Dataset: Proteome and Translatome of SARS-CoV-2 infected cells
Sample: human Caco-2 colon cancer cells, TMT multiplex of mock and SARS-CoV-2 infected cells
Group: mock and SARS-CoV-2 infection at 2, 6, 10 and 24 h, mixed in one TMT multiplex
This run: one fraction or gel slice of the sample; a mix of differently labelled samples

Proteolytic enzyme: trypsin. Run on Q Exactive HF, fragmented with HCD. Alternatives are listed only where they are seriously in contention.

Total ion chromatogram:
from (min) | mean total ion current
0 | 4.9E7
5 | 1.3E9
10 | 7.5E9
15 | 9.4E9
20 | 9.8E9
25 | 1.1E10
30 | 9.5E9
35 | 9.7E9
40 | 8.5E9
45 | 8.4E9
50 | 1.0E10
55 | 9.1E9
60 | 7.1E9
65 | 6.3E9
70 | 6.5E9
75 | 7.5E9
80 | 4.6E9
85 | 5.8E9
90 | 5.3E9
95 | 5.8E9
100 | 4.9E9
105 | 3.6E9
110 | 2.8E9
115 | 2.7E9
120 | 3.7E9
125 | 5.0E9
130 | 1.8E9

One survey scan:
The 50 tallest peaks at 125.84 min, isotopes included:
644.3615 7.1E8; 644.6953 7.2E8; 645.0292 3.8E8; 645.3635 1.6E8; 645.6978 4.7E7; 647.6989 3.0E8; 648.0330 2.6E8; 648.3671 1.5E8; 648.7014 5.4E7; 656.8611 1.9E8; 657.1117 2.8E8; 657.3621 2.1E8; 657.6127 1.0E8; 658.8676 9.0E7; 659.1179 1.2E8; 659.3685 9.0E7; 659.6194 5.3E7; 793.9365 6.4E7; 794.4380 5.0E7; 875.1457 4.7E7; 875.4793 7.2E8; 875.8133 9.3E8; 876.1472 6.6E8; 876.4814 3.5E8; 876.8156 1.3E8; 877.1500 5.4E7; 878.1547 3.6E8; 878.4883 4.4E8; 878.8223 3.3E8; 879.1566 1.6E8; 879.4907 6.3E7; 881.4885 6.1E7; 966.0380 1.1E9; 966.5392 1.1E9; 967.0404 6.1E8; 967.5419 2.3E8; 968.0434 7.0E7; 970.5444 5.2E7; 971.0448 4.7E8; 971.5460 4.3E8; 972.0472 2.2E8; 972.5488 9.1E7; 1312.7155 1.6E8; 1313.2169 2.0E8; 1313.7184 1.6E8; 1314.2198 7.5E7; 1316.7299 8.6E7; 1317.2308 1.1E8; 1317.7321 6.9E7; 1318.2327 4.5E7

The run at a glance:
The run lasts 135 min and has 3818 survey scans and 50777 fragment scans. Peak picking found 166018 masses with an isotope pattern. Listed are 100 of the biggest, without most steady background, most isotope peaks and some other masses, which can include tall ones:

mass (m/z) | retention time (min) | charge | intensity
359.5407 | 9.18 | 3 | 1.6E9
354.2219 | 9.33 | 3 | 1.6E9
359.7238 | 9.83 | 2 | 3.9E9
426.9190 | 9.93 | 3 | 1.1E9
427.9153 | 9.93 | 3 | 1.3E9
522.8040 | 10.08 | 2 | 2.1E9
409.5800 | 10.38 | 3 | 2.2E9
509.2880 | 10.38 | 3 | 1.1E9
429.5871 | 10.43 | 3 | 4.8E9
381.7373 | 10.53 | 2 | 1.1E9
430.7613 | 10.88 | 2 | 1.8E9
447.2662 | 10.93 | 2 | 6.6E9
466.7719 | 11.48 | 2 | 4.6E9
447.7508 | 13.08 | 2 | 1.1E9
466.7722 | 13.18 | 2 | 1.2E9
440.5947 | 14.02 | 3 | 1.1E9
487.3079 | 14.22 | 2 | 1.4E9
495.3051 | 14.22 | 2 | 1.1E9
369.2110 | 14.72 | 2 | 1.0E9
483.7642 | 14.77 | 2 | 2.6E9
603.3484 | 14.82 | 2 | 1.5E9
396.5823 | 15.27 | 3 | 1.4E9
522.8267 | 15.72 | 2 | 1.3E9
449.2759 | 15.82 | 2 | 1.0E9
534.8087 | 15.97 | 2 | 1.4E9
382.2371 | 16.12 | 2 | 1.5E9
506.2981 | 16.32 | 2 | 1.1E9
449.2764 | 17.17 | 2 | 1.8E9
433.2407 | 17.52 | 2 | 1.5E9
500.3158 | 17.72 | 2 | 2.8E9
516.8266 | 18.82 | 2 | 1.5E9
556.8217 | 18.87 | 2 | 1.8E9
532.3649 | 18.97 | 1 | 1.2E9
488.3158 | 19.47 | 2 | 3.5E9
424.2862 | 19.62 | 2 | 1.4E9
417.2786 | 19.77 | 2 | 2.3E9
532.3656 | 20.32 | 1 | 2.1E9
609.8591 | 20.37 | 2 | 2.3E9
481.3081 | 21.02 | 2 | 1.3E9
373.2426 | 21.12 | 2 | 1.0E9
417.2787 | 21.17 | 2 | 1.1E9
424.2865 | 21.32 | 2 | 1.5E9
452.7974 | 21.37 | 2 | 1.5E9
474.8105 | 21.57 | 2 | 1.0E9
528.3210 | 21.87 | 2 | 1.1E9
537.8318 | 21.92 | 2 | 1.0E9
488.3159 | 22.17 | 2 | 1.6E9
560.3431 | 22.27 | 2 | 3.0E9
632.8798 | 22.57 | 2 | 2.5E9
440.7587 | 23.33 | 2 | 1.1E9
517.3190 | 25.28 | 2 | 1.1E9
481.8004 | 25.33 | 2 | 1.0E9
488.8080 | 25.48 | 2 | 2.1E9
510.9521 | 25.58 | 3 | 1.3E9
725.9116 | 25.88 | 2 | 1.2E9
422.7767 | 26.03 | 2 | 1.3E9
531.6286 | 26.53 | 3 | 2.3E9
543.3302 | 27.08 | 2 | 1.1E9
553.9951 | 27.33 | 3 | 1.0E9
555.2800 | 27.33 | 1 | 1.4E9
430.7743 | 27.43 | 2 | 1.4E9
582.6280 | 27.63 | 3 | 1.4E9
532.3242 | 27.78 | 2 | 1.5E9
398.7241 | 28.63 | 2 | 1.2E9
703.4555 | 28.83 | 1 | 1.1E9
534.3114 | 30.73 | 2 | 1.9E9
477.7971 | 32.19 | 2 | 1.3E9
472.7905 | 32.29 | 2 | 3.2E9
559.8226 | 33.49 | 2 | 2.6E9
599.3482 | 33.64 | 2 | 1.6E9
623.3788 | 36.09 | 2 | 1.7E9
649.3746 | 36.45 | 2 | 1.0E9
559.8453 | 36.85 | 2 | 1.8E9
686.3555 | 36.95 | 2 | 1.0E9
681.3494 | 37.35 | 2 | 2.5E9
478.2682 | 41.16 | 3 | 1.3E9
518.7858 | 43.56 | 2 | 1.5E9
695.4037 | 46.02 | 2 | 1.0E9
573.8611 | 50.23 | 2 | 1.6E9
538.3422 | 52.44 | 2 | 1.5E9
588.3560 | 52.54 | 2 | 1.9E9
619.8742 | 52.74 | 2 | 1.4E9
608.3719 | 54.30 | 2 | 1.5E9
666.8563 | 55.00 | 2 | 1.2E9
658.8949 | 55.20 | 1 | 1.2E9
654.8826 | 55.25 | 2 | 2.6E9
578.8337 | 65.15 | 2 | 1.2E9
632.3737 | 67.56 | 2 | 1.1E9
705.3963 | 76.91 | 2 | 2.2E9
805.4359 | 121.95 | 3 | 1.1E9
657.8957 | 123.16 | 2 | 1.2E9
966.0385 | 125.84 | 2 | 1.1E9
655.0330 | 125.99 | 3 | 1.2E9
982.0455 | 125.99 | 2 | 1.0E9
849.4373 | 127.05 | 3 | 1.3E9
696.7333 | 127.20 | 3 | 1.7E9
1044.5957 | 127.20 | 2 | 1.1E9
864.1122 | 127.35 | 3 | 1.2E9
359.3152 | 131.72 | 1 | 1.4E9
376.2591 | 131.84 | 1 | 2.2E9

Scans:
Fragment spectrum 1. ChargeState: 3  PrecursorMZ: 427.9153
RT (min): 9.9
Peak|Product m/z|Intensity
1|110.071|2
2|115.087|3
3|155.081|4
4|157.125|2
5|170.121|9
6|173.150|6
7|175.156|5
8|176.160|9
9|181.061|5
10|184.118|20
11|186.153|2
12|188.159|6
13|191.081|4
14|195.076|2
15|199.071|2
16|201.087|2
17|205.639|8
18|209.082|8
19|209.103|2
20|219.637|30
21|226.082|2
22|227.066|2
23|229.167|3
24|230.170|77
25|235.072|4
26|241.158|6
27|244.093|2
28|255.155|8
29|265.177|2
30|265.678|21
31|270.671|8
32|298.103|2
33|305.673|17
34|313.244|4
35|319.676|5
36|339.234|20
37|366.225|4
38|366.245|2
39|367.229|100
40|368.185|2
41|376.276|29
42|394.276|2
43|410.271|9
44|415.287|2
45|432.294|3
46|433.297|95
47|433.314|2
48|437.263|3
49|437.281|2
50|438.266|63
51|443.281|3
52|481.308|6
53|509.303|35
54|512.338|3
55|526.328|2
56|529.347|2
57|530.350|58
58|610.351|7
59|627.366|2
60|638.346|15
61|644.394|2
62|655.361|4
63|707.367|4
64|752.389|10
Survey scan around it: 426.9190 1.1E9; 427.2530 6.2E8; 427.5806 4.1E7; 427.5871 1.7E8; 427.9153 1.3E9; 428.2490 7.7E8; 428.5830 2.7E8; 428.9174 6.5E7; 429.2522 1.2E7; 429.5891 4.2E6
ID: [+229.1629]-HAAENPGK[+229.1629]
Assignment confidence: secure
Protein: Heterogeneous nuclear ribonucleoprotein U (HNRNPU, Q00839)
Labelled peaks: 110.071 is imm H, 155.081 is PG internal, 184.118 is b1 2+, 201.087 is AE internal, 219.637 is b2 2+, 226.082 is EN-H2O internal, 230.170 is cleaved tag, 244.093 is EN internal, 255.155 is b3 2+, 265.678 is y3 2+, 319.676 is b4 2+, 339.234 is a1, 367.229 is b1, 368.185 is b5-NH3 2+, 376.276 is y1, 410.271 is a2, 415.287 is y2-H2O, 433.297 is y2, 438.266 is b2, 481.308 is a3, 509.303 is b3, 512.338 is y3-H2O, 530.350 is y3, 610.351 is a4, 627.366 is y4-NH3, 638.346 is b4, 644.394 is y4, 752.389 is b5

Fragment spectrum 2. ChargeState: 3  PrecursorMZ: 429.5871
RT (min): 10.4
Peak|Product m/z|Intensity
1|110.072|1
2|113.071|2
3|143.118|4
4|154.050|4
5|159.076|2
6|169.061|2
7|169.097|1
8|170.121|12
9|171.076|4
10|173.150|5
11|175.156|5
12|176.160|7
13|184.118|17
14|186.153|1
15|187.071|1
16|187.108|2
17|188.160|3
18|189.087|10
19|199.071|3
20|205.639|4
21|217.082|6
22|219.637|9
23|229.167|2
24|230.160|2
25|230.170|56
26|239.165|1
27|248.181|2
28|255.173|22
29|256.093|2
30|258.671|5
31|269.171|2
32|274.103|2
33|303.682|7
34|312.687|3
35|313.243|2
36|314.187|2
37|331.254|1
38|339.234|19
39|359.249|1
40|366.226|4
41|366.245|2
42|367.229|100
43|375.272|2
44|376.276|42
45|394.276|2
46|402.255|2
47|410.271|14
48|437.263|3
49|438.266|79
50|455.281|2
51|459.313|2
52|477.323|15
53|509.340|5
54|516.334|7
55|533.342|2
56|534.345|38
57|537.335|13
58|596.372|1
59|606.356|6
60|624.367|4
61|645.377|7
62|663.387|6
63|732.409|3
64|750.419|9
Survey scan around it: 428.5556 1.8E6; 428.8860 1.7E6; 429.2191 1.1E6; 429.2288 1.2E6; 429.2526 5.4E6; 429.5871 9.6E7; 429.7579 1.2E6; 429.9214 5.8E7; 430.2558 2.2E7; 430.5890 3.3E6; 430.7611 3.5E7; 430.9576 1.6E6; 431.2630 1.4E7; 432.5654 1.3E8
ID: [+229.1629]-HAVSEGTK[+229.1629]
Assignment confidence: secure
Protein: Histone H2B type 1-J (H2BC11, P06899) (or a close relative)
Labelled peaks: 110.072 is imm H, 159.076 is GT internal, 169.061 is EG-H2O internal, 169.097 is VS-H2O internal, 184.118 is b1 2+, 187.071 is EG internal, 187.108 is VS internal, 189.087 is SE-CO internal, 199.071 is SE-H2O internal, 217.082 is SE internal, 219.637 is b2 2+, 230.160 is y2-H2O 2+, 230.170 is cleaved tag, 239.165 is y2 2+, 256.093 is SEG-H2O internal, 258.671 is y3-H2O 2+, 269.171 is b3 2+, 274.103 is SEG internal, 303.682 is b4-H2O 2+, 312.687 is b4 2+, 339.234 is a1, 359.249 is y1-NH3, 367.229 is b1, 376.276 is y1, 410.271 is a2, 438.266 is b2, 459.313 is y2-H2O, 477.323 is y2, 509.340 is a3, 516.334 is y3-H2O, 534.345 is y3, 537.335 is b3, 596.372 is a4, 606.356 is b4-H2O, 624.367 is b4, 645.377 is y4-H2O, 663.387 is y4, 732.409 is y5-H2O, 750.419 is y5

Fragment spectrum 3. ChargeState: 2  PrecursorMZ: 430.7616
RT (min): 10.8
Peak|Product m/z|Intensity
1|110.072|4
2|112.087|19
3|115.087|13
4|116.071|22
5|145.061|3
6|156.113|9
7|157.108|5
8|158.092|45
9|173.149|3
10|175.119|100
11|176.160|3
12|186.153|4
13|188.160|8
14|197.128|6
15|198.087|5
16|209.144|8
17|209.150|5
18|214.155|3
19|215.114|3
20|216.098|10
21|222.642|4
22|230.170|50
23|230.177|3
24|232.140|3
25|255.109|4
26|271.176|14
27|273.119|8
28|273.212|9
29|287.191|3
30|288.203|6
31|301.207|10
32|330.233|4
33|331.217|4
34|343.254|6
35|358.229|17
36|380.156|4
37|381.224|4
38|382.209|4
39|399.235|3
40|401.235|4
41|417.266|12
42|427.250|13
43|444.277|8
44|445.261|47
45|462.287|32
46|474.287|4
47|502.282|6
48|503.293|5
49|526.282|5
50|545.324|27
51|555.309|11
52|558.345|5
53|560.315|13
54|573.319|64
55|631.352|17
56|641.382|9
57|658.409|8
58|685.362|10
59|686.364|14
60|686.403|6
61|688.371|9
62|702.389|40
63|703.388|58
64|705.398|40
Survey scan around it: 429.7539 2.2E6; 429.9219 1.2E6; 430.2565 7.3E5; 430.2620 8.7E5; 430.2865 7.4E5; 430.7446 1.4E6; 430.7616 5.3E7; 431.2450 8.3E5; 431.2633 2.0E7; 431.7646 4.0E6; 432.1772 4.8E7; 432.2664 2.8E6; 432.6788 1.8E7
ID: [+229.1629]-AGSLAGR
Assignment confidence: probable
Protein: B-cell lymphoma/leukemia 11B (BCL11B, Q9C0K0)
Labelled peaks: 112.087 is imm R-NH3, 157.108 is y1-H2O, 158.092 is y1-NH3, 175.119 is y1, 215.114 is y2-NH3, 230.170 is cleaved tag, 232.140 is y2, 273.212 is a1, 301.207 is b1, 330.233 is a2, 358.229 is b2, 399.235 is y4-NH3, 417.266 is a3, 427.250 is b3-H2O, 445.261 is b3, 503.293 is y5, 558.345 is b4, 560.315 is y6, 658.409 is a6, 686.403 is b6

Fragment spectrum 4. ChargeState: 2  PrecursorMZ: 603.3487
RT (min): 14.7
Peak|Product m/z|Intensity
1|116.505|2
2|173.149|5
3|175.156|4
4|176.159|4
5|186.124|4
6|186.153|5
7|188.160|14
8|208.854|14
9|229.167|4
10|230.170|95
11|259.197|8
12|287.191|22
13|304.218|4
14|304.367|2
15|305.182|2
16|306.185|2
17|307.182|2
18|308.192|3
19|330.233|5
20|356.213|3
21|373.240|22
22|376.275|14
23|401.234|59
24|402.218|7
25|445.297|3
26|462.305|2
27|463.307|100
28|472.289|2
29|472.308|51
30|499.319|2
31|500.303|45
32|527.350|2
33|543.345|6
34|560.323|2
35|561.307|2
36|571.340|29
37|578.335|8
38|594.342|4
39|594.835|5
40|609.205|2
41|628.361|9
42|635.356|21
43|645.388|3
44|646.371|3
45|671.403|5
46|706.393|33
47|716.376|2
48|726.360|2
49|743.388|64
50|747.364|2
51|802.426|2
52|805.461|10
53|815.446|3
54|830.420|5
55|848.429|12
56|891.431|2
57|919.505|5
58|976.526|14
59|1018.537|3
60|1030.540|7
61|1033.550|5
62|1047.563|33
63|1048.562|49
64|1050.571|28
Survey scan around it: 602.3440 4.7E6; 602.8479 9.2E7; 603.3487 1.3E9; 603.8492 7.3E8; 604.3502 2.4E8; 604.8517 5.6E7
ID: [+229.1629]-GNVAGDSK[+229.1629]
Assignment confidence: secure
Protein: Elongation factor 1-alpha 1 (EEF1A1, P68104) (or a close relative)
Labelled peaks: 230.170 is cleaved tag, 259.197 is a1, 287.191 is b1, 373.240 is a2, 376.275 is y1, 401.234 is b2, 445.297 is y2-H2O, 463.307 is y2, 472.308 is a3, 500.303 is b3, 543.345 is a4, 560.323 is y3-H2O, 561.307 is y3-NH3, 571.340 is b4, 578.335 is y3, 594.342 is precursor-H2O 2+, 594.835 is precursor-NH3 2+, 628.361 is b5, 635.356 is y4, 706.393 is y5, 726.360 is b6-NH3, 743.388 is b6, 802.426 is a7, 805.461 is y6, 830.420 is b7, 919.505 is y7

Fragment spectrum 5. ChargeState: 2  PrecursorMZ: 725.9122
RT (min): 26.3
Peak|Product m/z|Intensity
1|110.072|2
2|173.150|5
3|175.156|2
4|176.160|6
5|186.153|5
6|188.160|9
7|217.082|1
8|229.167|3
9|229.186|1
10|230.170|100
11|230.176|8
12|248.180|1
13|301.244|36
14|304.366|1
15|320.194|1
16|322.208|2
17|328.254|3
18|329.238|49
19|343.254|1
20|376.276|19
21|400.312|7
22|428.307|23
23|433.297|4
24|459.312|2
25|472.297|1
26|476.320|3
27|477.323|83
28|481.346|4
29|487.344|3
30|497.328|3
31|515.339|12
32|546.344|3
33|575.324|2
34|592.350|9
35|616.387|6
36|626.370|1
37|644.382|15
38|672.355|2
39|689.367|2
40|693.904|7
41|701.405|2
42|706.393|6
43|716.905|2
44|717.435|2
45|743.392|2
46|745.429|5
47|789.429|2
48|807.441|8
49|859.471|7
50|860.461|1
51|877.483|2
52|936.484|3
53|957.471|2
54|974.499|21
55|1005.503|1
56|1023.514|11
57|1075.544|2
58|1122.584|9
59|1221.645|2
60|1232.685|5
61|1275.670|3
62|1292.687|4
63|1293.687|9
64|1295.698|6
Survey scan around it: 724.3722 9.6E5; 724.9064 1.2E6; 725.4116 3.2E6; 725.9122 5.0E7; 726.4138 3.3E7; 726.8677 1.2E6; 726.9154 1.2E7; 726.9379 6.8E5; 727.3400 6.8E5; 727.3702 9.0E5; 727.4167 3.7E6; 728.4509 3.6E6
ID: [+229.1629]-VVSETNDTK[+229.1629]
Assignment confidence: secure
Protein: Keratin, type I cytoskeletal 18 (KRT18, P05783) (or a close relative)
Labelled peaks: 217.082 is SE internal, 230.170 is cleaved tag, 301.244 is a1, 329.238 is b1, 376.276 is y1, 400.312 is a2, 428.307 is b2, 459.312 is y2-H2O, 477.323 is y2, 487.344 is a3, 497.328 is b3-H2O, 515.339 is b3, 575.324 is y3-NH3, 592.350 is y3, 616.387 is a4, 626.370 is b4-H2O, 644.382 is b4, 689.367 is y4-NH3, 706.393 is y4, 716.905 is precursor-H2O 2+, 717.435 is a5, 745.429 is b5, 789.429 is y5-H2O, 807.441 is y5, 859.471 is b6, 936.484 is y6, 957.471 is b7-NH3, 974.499 is b7, 1005.503 is y7-H2O, 1023.514 is y7, 1075.544 is b8, 1122.584 is y8

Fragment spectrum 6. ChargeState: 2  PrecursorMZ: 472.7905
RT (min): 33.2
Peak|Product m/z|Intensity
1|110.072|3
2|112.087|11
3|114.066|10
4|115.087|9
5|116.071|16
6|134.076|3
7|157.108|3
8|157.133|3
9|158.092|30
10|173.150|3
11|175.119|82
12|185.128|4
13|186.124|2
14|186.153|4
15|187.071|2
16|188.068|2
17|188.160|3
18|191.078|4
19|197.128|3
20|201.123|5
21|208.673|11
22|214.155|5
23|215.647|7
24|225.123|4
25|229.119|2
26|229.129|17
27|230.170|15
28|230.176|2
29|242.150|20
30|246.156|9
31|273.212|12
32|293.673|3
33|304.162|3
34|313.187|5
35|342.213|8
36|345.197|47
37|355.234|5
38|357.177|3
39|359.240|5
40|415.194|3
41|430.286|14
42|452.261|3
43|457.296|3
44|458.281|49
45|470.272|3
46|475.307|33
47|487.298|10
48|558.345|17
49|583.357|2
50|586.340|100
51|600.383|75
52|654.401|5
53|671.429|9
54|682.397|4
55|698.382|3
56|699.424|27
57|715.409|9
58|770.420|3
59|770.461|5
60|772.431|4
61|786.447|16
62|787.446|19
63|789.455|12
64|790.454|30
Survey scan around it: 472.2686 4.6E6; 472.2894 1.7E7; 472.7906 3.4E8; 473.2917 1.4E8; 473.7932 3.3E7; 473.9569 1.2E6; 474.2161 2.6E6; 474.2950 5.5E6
ID: [+229.1629]-DIGAIAR
Assignment confidence: uncertain
Also possible: [+229.1629]-DLGALAR, uncertain
Protein: C-X-C chemokine receptor type 3 (CXCR3, P49682) (or a close relative)
Labelled peaks (best match): 112.087 is imm R-NH3, 157.108 is y1-H2O, 157.133 is AI-CO internal, 158.092 is y1-NH3, 175.119 is y1, 185.128 is AI internal, 229.129 is y2-NH3, 230.170 is cleaved tag, 242.150 is IGA internal, 246.156 is y2, 313.187 is GAIA internal, 342.213 is y3-NH3, 345.197 is b1, 355.234 is IGAI internal, 359.240 is y3, 430.286 is a2, 458.281 is b2, 470.272 is y5-NH3, 487.298 is y5, 558.345 is a4, 583.357 is y6-NH3, 586.340 is b4, 600.383 is y6, 671.429 is a5, 699.424 is b5, 770.461 is b6

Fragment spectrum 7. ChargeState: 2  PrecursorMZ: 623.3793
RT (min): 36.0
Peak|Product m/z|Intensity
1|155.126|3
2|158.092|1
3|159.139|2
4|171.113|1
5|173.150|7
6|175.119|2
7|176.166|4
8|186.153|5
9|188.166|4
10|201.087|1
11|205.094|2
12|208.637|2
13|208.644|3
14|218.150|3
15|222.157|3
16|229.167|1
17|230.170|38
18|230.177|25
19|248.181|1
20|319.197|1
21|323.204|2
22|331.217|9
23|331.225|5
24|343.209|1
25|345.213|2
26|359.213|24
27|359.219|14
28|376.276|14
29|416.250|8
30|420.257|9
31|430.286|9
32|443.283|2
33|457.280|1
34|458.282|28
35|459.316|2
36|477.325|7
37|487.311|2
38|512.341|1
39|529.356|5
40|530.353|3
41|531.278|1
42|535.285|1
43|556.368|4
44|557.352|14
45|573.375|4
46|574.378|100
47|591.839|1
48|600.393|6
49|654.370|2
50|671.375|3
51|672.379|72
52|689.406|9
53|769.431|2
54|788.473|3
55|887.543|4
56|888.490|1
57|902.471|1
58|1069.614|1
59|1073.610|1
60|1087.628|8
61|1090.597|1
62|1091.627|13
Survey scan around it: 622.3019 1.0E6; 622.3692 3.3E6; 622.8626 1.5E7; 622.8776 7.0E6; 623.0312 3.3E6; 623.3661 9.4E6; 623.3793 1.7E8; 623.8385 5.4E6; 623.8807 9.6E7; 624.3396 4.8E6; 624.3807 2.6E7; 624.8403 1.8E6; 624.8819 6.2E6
ID: [+229.1629]-EVVDPTK[+229.1629]
Assignment confidence: secure
Protein: Alpha-2-HS-glycoprotein (AHSG, P12763, Bos taurus), a common contaminant
Labelled peaks: 230.170 is cleaved tag, 331.217 is a1, 359.213 is b1, 376.276 is y1, 430.286 is a2, 458.282 is b2, 459.316 is y2-H2O, 477.325 is y2, 529.356 is a3, 556.368 is y3-H2O, 557.352 is b3, 574.378 is y3, 654.370 is b4-H2O, 672.379 is b4, 689.406 is y4, 769.431 is b5, 788.473 is y5, 887.543 is y6

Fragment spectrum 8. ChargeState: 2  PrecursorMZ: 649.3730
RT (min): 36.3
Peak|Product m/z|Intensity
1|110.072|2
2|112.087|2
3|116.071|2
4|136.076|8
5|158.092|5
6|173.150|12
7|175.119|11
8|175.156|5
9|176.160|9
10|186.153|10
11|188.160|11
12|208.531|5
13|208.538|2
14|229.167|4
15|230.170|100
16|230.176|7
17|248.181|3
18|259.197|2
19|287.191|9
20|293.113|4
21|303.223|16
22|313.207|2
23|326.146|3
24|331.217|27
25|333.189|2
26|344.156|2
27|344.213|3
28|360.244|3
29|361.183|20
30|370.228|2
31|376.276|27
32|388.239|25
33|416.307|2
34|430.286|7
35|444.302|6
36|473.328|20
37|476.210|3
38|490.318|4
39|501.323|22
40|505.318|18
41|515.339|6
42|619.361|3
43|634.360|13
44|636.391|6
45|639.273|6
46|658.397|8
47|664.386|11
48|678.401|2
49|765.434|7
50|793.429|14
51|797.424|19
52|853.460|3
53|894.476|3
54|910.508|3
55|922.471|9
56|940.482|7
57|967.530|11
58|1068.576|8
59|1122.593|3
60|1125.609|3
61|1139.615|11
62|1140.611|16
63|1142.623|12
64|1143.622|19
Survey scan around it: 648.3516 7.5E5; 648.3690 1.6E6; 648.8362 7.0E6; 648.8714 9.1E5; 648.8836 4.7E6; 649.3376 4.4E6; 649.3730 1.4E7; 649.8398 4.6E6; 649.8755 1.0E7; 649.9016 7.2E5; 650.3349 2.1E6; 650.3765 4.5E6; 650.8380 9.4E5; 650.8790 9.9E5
ID: [+229.1629]-TGIYEEK[+229.1629]
Assignment confidence: secure
Protein: Calnexin (CANX, P27824)
Labelled peaks: 136.076 is imm Y, 230.170 is cleaved tag, 303.223 is a1, 331.217 is b1, 360.244 is a2, 370.228 is b2-H2O, 376.276 is y1, 388.239 is b2, 473.328 is a3, 501.323 is b3, 505.318 is y2, 634.360 is y3, 636.391 is a4, 664.386 is b4, 765.434 is a5, 793.429 is b5, 797.424 is y4, 894.476 is a6, 910.508 is y5, 922.471 is b6, 967.530 is y6

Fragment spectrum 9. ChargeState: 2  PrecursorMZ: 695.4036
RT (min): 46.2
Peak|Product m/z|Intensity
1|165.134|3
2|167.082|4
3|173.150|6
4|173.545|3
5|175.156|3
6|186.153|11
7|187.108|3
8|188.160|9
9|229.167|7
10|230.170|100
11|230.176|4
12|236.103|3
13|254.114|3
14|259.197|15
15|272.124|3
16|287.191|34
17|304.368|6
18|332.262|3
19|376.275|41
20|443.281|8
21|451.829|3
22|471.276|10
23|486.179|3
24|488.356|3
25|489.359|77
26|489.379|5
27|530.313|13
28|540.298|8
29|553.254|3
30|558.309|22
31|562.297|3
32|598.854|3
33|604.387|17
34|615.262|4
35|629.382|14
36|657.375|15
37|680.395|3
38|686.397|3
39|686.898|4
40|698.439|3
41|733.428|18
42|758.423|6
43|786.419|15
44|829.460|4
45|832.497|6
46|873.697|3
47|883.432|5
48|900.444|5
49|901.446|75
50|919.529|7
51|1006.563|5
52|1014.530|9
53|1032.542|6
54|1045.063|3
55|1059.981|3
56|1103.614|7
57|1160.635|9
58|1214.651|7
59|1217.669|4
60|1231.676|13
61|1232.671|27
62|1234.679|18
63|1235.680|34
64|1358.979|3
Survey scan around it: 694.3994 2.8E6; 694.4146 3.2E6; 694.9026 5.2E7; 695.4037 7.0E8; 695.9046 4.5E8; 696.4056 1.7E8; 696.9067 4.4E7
ID: [+229.1629]-GPSSVEDIK[+229.1629]
Assignment confidence: secure
Protein: Nucleophosmin (NPM1, P06748)
Labelled peaks: 187.108 is SV internal, 230.170 is cleaved tag, 254.114 is PSS-H2O internal, 259.197 is a1, 272.124 is PSS internal, 287.191 is b1, 376.275 is y1, 443.281 is a3, 471.276 is b3, 489.359 is y2, 530.313 is a4, 540.298 is b4-H2O, 558.309 is b4, 604.387 is y3, 615.262 is PSSVED internal, 629.382 is a5, 657.375 is b5, 686.397 is precursor-H2O 2+, 686.898 is precursor-H2O 2+ 13C, 733.428 is y4, 758.423 is a6, 786.419 is b6, 832.497 is y5, 883.432 is b7-H2O, 901.446 is b7, 919.529 is y6, 1006.563 is y7, 1014.530 is b8, 1103.614 is y8

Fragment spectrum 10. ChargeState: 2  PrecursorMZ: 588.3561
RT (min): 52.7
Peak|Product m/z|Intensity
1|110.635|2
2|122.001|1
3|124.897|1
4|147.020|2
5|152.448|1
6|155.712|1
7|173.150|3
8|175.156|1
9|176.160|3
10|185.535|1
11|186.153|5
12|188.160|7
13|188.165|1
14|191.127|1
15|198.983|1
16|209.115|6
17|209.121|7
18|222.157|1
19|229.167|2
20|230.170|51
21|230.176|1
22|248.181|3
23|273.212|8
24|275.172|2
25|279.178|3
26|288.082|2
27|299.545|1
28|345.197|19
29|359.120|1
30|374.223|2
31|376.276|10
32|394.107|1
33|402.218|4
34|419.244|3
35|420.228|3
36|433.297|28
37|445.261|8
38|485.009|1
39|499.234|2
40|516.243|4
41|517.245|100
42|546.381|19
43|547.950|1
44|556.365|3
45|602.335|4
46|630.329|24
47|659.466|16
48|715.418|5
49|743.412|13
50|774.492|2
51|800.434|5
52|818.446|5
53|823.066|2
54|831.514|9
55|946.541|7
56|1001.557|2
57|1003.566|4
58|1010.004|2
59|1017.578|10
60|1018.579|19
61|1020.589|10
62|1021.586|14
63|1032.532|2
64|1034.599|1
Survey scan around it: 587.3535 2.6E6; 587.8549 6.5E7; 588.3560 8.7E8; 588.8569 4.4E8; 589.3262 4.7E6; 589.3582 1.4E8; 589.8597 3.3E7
ID: [+229.1629]-DGDILGK[+229.1629]
Assignment confidence: secure
Protein: 10 kDa heat shock protein, mitochondrial (HSPE1, P61604) (or a close relative)
Labelled peaks: 230.170 is cleaved tag, 345.197 is b1, 374.223 is a2, 376.276 is y1, 402.218 is b2, 433.297 is y2, 499.234 is b3-H2O, 517.245 is b3, 546.381 is y3, 602.335 is a4, 630.329 is b4, 659.466 is y4, 715.418 is a5, 743.412 is b5, 774.492 is y5, 800.434 is b6, 831.514 is y6

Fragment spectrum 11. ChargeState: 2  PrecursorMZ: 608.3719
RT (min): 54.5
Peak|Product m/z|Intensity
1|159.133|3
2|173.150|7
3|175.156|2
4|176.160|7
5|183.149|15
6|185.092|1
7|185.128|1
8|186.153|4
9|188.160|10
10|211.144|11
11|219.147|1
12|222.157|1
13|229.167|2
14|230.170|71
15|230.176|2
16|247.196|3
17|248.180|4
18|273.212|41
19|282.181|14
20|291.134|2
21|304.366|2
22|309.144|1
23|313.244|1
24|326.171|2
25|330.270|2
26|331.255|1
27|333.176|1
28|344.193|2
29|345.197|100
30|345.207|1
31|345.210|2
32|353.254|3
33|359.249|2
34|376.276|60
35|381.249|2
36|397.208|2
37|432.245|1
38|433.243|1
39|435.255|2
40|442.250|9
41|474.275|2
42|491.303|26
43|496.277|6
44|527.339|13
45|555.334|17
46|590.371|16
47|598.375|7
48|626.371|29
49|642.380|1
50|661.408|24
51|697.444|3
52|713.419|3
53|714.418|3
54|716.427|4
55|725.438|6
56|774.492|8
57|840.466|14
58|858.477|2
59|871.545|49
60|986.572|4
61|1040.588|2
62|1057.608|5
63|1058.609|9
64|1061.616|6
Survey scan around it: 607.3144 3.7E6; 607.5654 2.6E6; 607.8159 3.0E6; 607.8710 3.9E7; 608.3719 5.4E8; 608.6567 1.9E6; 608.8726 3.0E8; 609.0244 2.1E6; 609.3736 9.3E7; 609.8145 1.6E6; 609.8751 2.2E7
ID: [+229.1629]-DPLAVDK[+229.1629]
Assignment confidence: secure
Protein: Protein S100-A10 (S100A10, P60903)
Labelled peaks: 183.149 is PL-CO internal, 185.128 is LA internal, 211.144 is PL internal, 230.170 is cleaved tag, 282.181 is PLA internal, 345.197 is b1, 359.249 is y1-NH3, 376.276 is y1, 381.249 is PLAV internal, 442.250 is b2, 474.275 is y2-NH3, 491.303 is y2, 496.277 is PLAVD internal, 527.339 is a3, 555.334 is b3, 590.371 is y3, 598.375 is a4, 626.371 is b4, 661.408 is y4, 697.444 is a5, 725.438 is b5, 774.492 is y5, 840.466 is b6, 871.545 is y6

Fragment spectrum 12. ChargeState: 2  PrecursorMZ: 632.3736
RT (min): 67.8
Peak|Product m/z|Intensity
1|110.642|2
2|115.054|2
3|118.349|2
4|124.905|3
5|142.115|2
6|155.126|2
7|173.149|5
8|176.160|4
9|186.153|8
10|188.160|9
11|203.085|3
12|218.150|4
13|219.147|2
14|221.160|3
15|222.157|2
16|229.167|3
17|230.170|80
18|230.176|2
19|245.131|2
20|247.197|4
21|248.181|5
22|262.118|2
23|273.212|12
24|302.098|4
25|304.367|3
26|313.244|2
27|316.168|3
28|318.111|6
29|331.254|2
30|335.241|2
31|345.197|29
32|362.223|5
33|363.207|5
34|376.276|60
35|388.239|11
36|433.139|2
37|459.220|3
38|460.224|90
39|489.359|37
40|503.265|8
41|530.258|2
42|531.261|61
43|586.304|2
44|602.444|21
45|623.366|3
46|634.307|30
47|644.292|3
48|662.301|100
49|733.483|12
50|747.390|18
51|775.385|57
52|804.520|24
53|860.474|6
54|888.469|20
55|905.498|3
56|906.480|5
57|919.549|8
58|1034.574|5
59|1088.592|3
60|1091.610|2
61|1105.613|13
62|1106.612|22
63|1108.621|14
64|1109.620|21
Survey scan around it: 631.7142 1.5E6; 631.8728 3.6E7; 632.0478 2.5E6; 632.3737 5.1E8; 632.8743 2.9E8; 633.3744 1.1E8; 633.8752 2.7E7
ID: [+229.1629]-DDAMLLK[+229.1629]
Assignment confidence: secure
Protein: 60 kDa heat shock protein, mitochondrial (HSPD1, P10809)
Labelled peaks: 203.085 is AM internal, 230.170 is cleaved tag, 245.131 is ML internal, 316.168 is AML internal, 318.111 is DAM internal, 345.197 is b1, 376.276 is y1, 460.224 is b2, 489.359 is y2, 503.265 is a3, 531.261 is b3, 602.444 is y3, 623.366 is precursor-H2O 2+, 634.307 is a4, 644.292 is b4-H2O, 662.301 is b4, 733.483 is y4, 747.390 is a5, 775.385 is b5, 804.520 is y5, 860.474 is a6, 888.469 is b6, 919.549 is y6

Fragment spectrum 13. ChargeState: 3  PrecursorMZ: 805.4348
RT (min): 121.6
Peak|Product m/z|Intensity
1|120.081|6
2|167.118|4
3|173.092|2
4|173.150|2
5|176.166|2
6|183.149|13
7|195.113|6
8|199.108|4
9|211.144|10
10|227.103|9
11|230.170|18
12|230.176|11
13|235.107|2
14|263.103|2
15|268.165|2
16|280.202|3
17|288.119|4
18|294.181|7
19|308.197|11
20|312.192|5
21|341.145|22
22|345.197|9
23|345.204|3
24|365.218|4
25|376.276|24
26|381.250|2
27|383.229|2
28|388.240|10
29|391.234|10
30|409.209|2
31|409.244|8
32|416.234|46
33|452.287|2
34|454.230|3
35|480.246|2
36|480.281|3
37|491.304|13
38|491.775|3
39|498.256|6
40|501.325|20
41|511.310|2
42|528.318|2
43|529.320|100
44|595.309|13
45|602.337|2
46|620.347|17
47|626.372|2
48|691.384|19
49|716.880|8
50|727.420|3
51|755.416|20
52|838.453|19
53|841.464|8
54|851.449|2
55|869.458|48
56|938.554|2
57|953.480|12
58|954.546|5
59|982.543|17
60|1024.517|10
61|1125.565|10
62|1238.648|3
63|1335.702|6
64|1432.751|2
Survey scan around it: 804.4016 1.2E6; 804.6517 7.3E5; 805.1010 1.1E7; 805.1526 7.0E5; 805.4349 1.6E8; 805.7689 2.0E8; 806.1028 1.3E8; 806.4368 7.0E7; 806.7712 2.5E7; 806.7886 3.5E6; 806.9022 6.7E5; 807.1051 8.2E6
ID: [+229.1629]-DAIPENLPPLTADFAEDK[+229.1629]
Assignment confidence: secure
Protein: Albumin (ALB, P02769, Bos taurus), a common contaminant
Labelled peaks: 120.081 is imm F, 167.118 is PP-CO internal, 173.092 is TA internal, 183.149 is IP-CO internal, 195.113 is PP internal, 199.108 is PE-CO internal, 211.144 is IP internal, 227.103 is PE internal, 230.170 is cleaved tag, 235.107 is DF-CO internal, 263.103 is DF internal, 288.119 is TAD internal, 294.181 is PLT-H2O internal, 308.197 is LPP internal, 312.192 is PLT internal, 341.145 is PEN internal, 345.197 is b1, 376.276 is y1, 383.229 is PLTA internal, 388.240 is a2, 409.244 is PPLT internal, 416.234 is b2, 454.230 is IPEN internal, 480.281 is PPLTA internal, 491.304 is y2, 498.256 is PLTAD internal, 501.325 is a3, 511.310 is b3-H2O, 529.320 is b3, 595.309 is PPLTAD internal, 602.337 is y3-H2O, 620.347 is y3, 626.372 is b4, 691.384 is y4, 716.880 is y11 2+, 727.420 is a5, 755.416 is b5, 838.453 is y5, 841.464 is a6, 851.449 is b6-H2O, 869.458 is b6, 953.480 is y6, 954.546 is a7, 982.543 is b7, 1024.517 is y7, 1125.565 is y8, 1238.648 is y9, 1335.702 is y10, 1432.751 is y11

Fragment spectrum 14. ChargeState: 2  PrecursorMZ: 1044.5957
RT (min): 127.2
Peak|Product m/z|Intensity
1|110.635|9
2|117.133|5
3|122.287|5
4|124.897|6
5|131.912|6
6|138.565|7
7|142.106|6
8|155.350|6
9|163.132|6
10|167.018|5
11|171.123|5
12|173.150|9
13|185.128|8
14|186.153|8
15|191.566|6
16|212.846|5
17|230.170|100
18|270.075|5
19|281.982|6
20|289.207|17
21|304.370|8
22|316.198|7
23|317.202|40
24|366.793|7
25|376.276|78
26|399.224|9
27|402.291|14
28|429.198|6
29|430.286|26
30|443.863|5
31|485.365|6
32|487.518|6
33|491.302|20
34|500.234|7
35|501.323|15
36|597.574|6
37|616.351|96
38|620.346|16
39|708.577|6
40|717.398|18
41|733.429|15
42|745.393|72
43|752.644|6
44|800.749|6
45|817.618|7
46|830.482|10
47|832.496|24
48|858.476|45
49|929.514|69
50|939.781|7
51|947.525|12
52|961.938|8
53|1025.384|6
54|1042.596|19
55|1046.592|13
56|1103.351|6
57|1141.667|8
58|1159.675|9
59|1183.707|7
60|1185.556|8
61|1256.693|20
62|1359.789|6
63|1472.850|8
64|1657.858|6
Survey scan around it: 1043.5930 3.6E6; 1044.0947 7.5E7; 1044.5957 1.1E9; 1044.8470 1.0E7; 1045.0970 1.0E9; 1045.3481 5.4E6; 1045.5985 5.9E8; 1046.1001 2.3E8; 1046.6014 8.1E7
ID: [+229.1629]-SLADELALVDVLEDK[+229.1629]
Assignment confidence: secure
Protein: L-lactate dehydrogenase B chain (LDHB, P07195)
Labelled peaks: 185.128 is LA internal, 230.170 is cleaved tag, 289.207 is a1, 317.202 is b1, 376.276 is y1, 399.224 is ALVD internal, 402.291 is a2, 429.198 is LADE internal, 430.286 is b2, 491.302 is y2, 501.323 is b3, 616.351 is b4, 620.346 is y3, 717.398 is a5, 733.429 is y4, 745.393 is b5, 830.482 is a6, 832.496 is y5, 858.476 is b6, 929.514 is b7, 947.525 is y6, 1042.596 is b8, 1046.592 is y7, 1141.667 is b9, 1159.675 is y8, 1256.693 is b10, 1472.850 is y11

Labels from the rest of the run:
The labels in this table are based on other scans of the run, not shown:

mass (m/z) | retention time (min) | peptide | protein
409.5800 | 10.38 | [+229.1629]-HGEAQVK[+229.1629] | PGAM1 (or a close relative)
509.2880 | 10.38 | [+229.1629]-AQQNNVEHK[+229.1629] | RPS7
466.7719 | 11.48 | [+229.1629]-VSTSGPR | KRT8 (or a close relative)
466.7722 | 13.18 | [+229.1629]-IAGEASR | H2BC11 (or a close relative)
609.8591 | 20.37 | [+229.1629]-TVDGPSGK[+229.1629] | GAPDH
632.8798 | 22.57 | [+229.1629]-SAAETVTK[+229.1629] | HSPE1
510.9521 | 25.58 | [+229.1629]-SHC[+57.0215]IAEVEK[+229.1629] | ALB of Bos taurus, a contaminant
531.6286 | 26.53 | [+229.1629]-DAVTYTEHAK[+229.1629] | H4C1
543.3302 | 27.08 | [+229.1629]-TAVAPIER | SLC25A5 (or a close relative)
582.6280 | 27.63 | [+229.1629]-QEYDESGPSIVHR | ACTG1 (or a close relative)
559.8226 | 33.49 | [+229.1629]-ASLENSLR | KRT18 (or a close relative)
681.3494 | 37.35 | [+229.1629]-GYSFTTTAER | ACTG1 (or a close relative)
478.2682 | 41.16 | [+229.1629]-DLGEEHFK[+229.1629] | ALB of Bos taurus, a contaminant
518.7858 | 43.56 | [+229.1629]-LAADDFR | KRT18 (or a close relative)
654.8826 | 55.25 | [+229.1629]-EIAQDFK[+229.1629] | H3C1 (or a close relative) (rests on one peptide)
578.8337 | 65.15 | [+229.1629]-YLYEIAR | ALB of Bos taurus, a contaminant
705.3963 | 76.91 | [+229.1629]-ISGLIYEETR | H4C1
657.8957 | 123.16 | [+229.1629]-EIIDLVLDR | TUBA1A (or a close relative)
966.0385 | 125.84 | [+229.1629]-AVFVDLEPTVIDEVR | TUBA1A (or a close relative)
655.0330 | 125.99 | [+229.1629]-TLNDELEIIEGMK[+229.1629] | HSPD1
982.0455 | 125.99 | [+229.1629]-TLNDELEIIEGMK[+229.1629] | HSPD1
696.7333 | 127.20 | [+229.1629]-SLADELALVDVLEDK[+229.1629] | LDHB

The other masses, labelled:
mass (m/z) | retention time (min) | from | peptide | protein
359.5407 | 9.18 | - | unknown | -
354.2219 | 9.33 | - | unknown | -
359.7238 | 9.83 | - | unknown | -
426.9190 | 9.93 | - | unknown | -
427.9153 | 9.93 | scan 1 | [+229.1629]-HAAENPGK[+229.1629] | HNRNPU
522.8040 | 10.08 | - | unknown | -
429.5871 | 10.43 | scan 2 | [+229.1629]-HAVSEGTK[+229.1629] | H2BC11 (or a close relative)
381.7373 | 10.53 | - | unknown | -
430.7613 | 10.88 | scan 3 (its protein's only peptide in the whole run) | [+229.1629]-AGSLAGR | BCL11B (rests on one peptide)
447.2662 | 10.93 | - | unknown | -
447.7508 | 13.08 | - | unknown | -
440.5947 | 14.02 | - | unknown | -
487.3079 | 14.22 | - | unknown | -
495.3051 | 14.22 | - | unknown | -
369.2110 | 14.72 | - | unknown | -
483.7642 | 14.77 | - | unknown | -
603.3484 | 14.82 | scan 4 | [+229.1629]-GNVAGDSK[+229.1629] | EEF1A1 (or a close relative)
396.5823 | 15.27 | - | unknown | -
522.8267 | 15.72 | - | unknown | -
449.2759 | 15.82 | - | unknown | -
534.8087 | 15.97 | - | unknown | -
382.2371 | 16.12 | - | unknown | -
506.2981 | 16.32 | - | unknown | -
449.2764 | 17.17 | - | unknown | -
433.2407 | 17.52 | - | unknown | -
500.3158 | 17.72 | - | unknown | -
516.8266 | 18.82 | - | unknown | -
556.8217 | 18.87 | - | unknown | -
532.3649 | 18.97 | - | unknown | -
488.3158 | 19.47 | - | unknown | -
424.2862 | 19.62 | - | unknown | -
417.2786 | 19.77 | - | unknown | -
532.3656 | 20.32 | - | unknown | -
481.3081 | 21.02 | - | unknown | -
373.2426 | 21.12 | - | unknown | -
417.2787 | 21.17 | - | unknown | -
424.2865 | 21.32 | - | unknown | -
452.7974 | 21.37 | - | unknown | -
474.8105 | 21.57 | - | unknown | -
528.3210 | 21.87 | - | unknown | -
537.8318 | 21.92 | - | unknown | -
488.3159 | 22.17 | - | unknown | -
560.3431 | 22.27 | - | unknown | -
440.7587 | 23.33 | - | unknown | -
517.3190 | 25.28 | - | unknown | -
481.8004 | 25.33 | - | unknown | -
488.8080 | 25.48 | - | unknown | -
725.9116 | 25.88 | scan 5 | [+229.1629]-VVSETNDTK[+229.1629] | KRT18 (or a close relative)
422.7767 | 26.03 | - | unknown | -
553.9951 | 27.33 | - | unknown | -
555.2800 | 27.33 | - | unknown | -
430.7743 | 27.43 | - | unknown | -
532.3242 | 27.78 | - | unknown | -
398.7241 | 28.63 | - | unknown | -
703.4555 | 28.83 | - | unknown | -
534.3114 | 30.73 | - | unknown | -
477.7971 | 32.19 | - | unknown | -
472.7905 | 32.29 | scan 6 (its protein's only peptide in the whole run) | [+229.1629]-DIGAIAR (I or L uncertain) | CXCR3 (or a close relative) (rests on one peptide)
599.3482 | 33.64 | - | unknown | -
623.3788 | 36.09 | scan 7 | [+229.1629]-EVVDPTK[+229.1629] | AHSG of Bos taurus, a contaminant
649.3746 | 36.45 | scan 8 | [+229.1629]-TGIYEEK[+229.1629] | CANX
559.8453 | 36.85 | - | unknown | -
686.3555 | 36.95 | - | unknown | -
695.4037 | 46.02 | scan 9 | [+229.1629]-GPSSVEDIK[+229.1629] | NPM1
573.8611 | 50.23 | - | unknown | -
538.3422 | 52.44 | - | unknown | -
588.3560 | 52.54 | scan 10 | [+229.1629]-DGDILGK[+229.1629] | HSPE1 (or a close relative)
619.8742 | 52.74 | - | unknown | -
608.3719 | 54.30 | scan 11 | [+229.1629]-DPLAVDK[+229.1629] | S100A10
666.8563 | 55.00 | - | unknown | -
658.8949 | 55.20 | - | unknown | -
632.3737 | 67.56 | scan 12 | [+229.1629]-DDAMLLK[+229.1629] | HSPD1
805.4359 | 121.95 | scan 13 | [+229.1629]-DAIPENLPPLTADFAEDK[+229.1629] | ALB of Bos taurus, a contaminant
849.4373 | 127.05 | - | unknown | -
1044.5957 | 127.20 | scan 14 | [+229.1629]-SLADELALVDVLEDK[+229.1629] | LDHB
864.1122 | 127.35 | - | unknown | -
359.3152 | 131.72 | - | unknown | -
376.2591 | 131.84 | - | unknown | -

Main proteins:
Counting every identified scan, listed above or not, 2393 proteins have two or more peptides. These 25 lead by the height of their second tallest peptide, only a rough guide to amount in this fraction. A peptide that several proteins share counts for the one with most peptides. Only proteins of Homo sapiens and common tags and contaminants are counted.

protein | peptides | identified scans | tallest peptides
Histone H2B type 1-J (H2BC11, P06899) (or a close relative) | 8 | 13 | 4.8E9 3.2E9 1.2E9
Histone H4 (H4C1, P62805) | 7 | 31 | 2.3E9 2.2E9 2.4E8
10 kDa heat shock protein, mitochondrial (HSPE1, P61604) | 2 | 11 | 2.5E9 1.9E9
Keratin, type I cytoskeletal 18 (KRT18, P05783) | 32 | 162 | 2.6E9 1.5E9 1.2E9
Actin, cytoplasmic 2 (ACTG1, P63261) | 23 | 113 | 2.5E9 1.4E9 7.2E8
Albumin (ALB, P02769, Bos taurus), a common contaminant | 26 | 108 | 1.3E9 1.3E9 1.2E9
60 kDa heat shock protein, mitochondrial (HSPD1, P10809) | 18 | 103 | 1.9E9 1.2E9 1.1E9
Glyceraldehyde-3-phosphate dehydrogenase (GAPDH, P04406) | 4 | 14 | 2.3E9 1.2E9 9.1E7
Tubulin alpha-1A chain (TUBA1A, Q71U36) (or a close relative) | 10 | 46 | 1.2E9 1.1E9 9.2E8
Keratin, type II cytoskeletal 8 (KRT8, P05787) | 32 | 158 | 4.6E9 8.1E8 6.7E8
Alpha-enolase (ENO1, P06733) | 11 | 71 | 9.6E8 8.1E8 3.5E8
Heat shock cognate 71 kDa protein (HSPA8, P11142) | 13 | 59 | 9.9E8 8.1E8 6.0E8
ADP/ATP translocase 2 (SLC25A5, P05141) | 3 | 6 | 1.1E9 7.3E8 5.6E7
Alpha-2-HS-glycoprotein (AHSG, P12763, Bos taurus), a common contaminant | 10 | 42 | 1.7E9 7.2E8 2.1E8
Triosephosphate isomerase (TPI1, P60174) | 6 | 22 | 8.7E8 7.2E8 3.4E8
Cofilin-1 (CFL1, P23528) | 8 | 20 | 7.2E8 7.2E8 5.1E8
Peptidyl-prolyl cis-trans isomerase A (PPIA, P62937) | 5 | 32 | 7.5E8 6.9E8 1.4E8
Annexin A4 (ANXA4, P09525) | 14 | 58 | 8.8E8 6.7E8 5.6E8
Annexin A2 (ANXA2, P07355) | 17 | 58 | 6.5E8 6.2E8 5.9E8
Nucleophosmin (NPM1, P06748) | 5 | 34 | 1.0E9 6.1E8 1.1E8
Keratin, type I cytoskeletal 19 (KRT19, P08727) | 23 | 105 | 9.3E8 6.0E8 5.2E8
Fructose-bisphosphate aldolase A (ALDOA, P04075) | 15 | 46 | 1.2E9 6.0E8 2.9E8
Calreticulin (CALR, P27797) | 11 | 29 | 6.1E8 6.0E8 4.9E8
Endoplasmic reticulum chaperone BiP (HSPA5, P11021) | 20 | 55 | 7.9E8 5.9E8 3.3E8
Myosin-9 (MYH9, P35579) | 46 | 161 | 6.6E8 5.8E8 4.2E8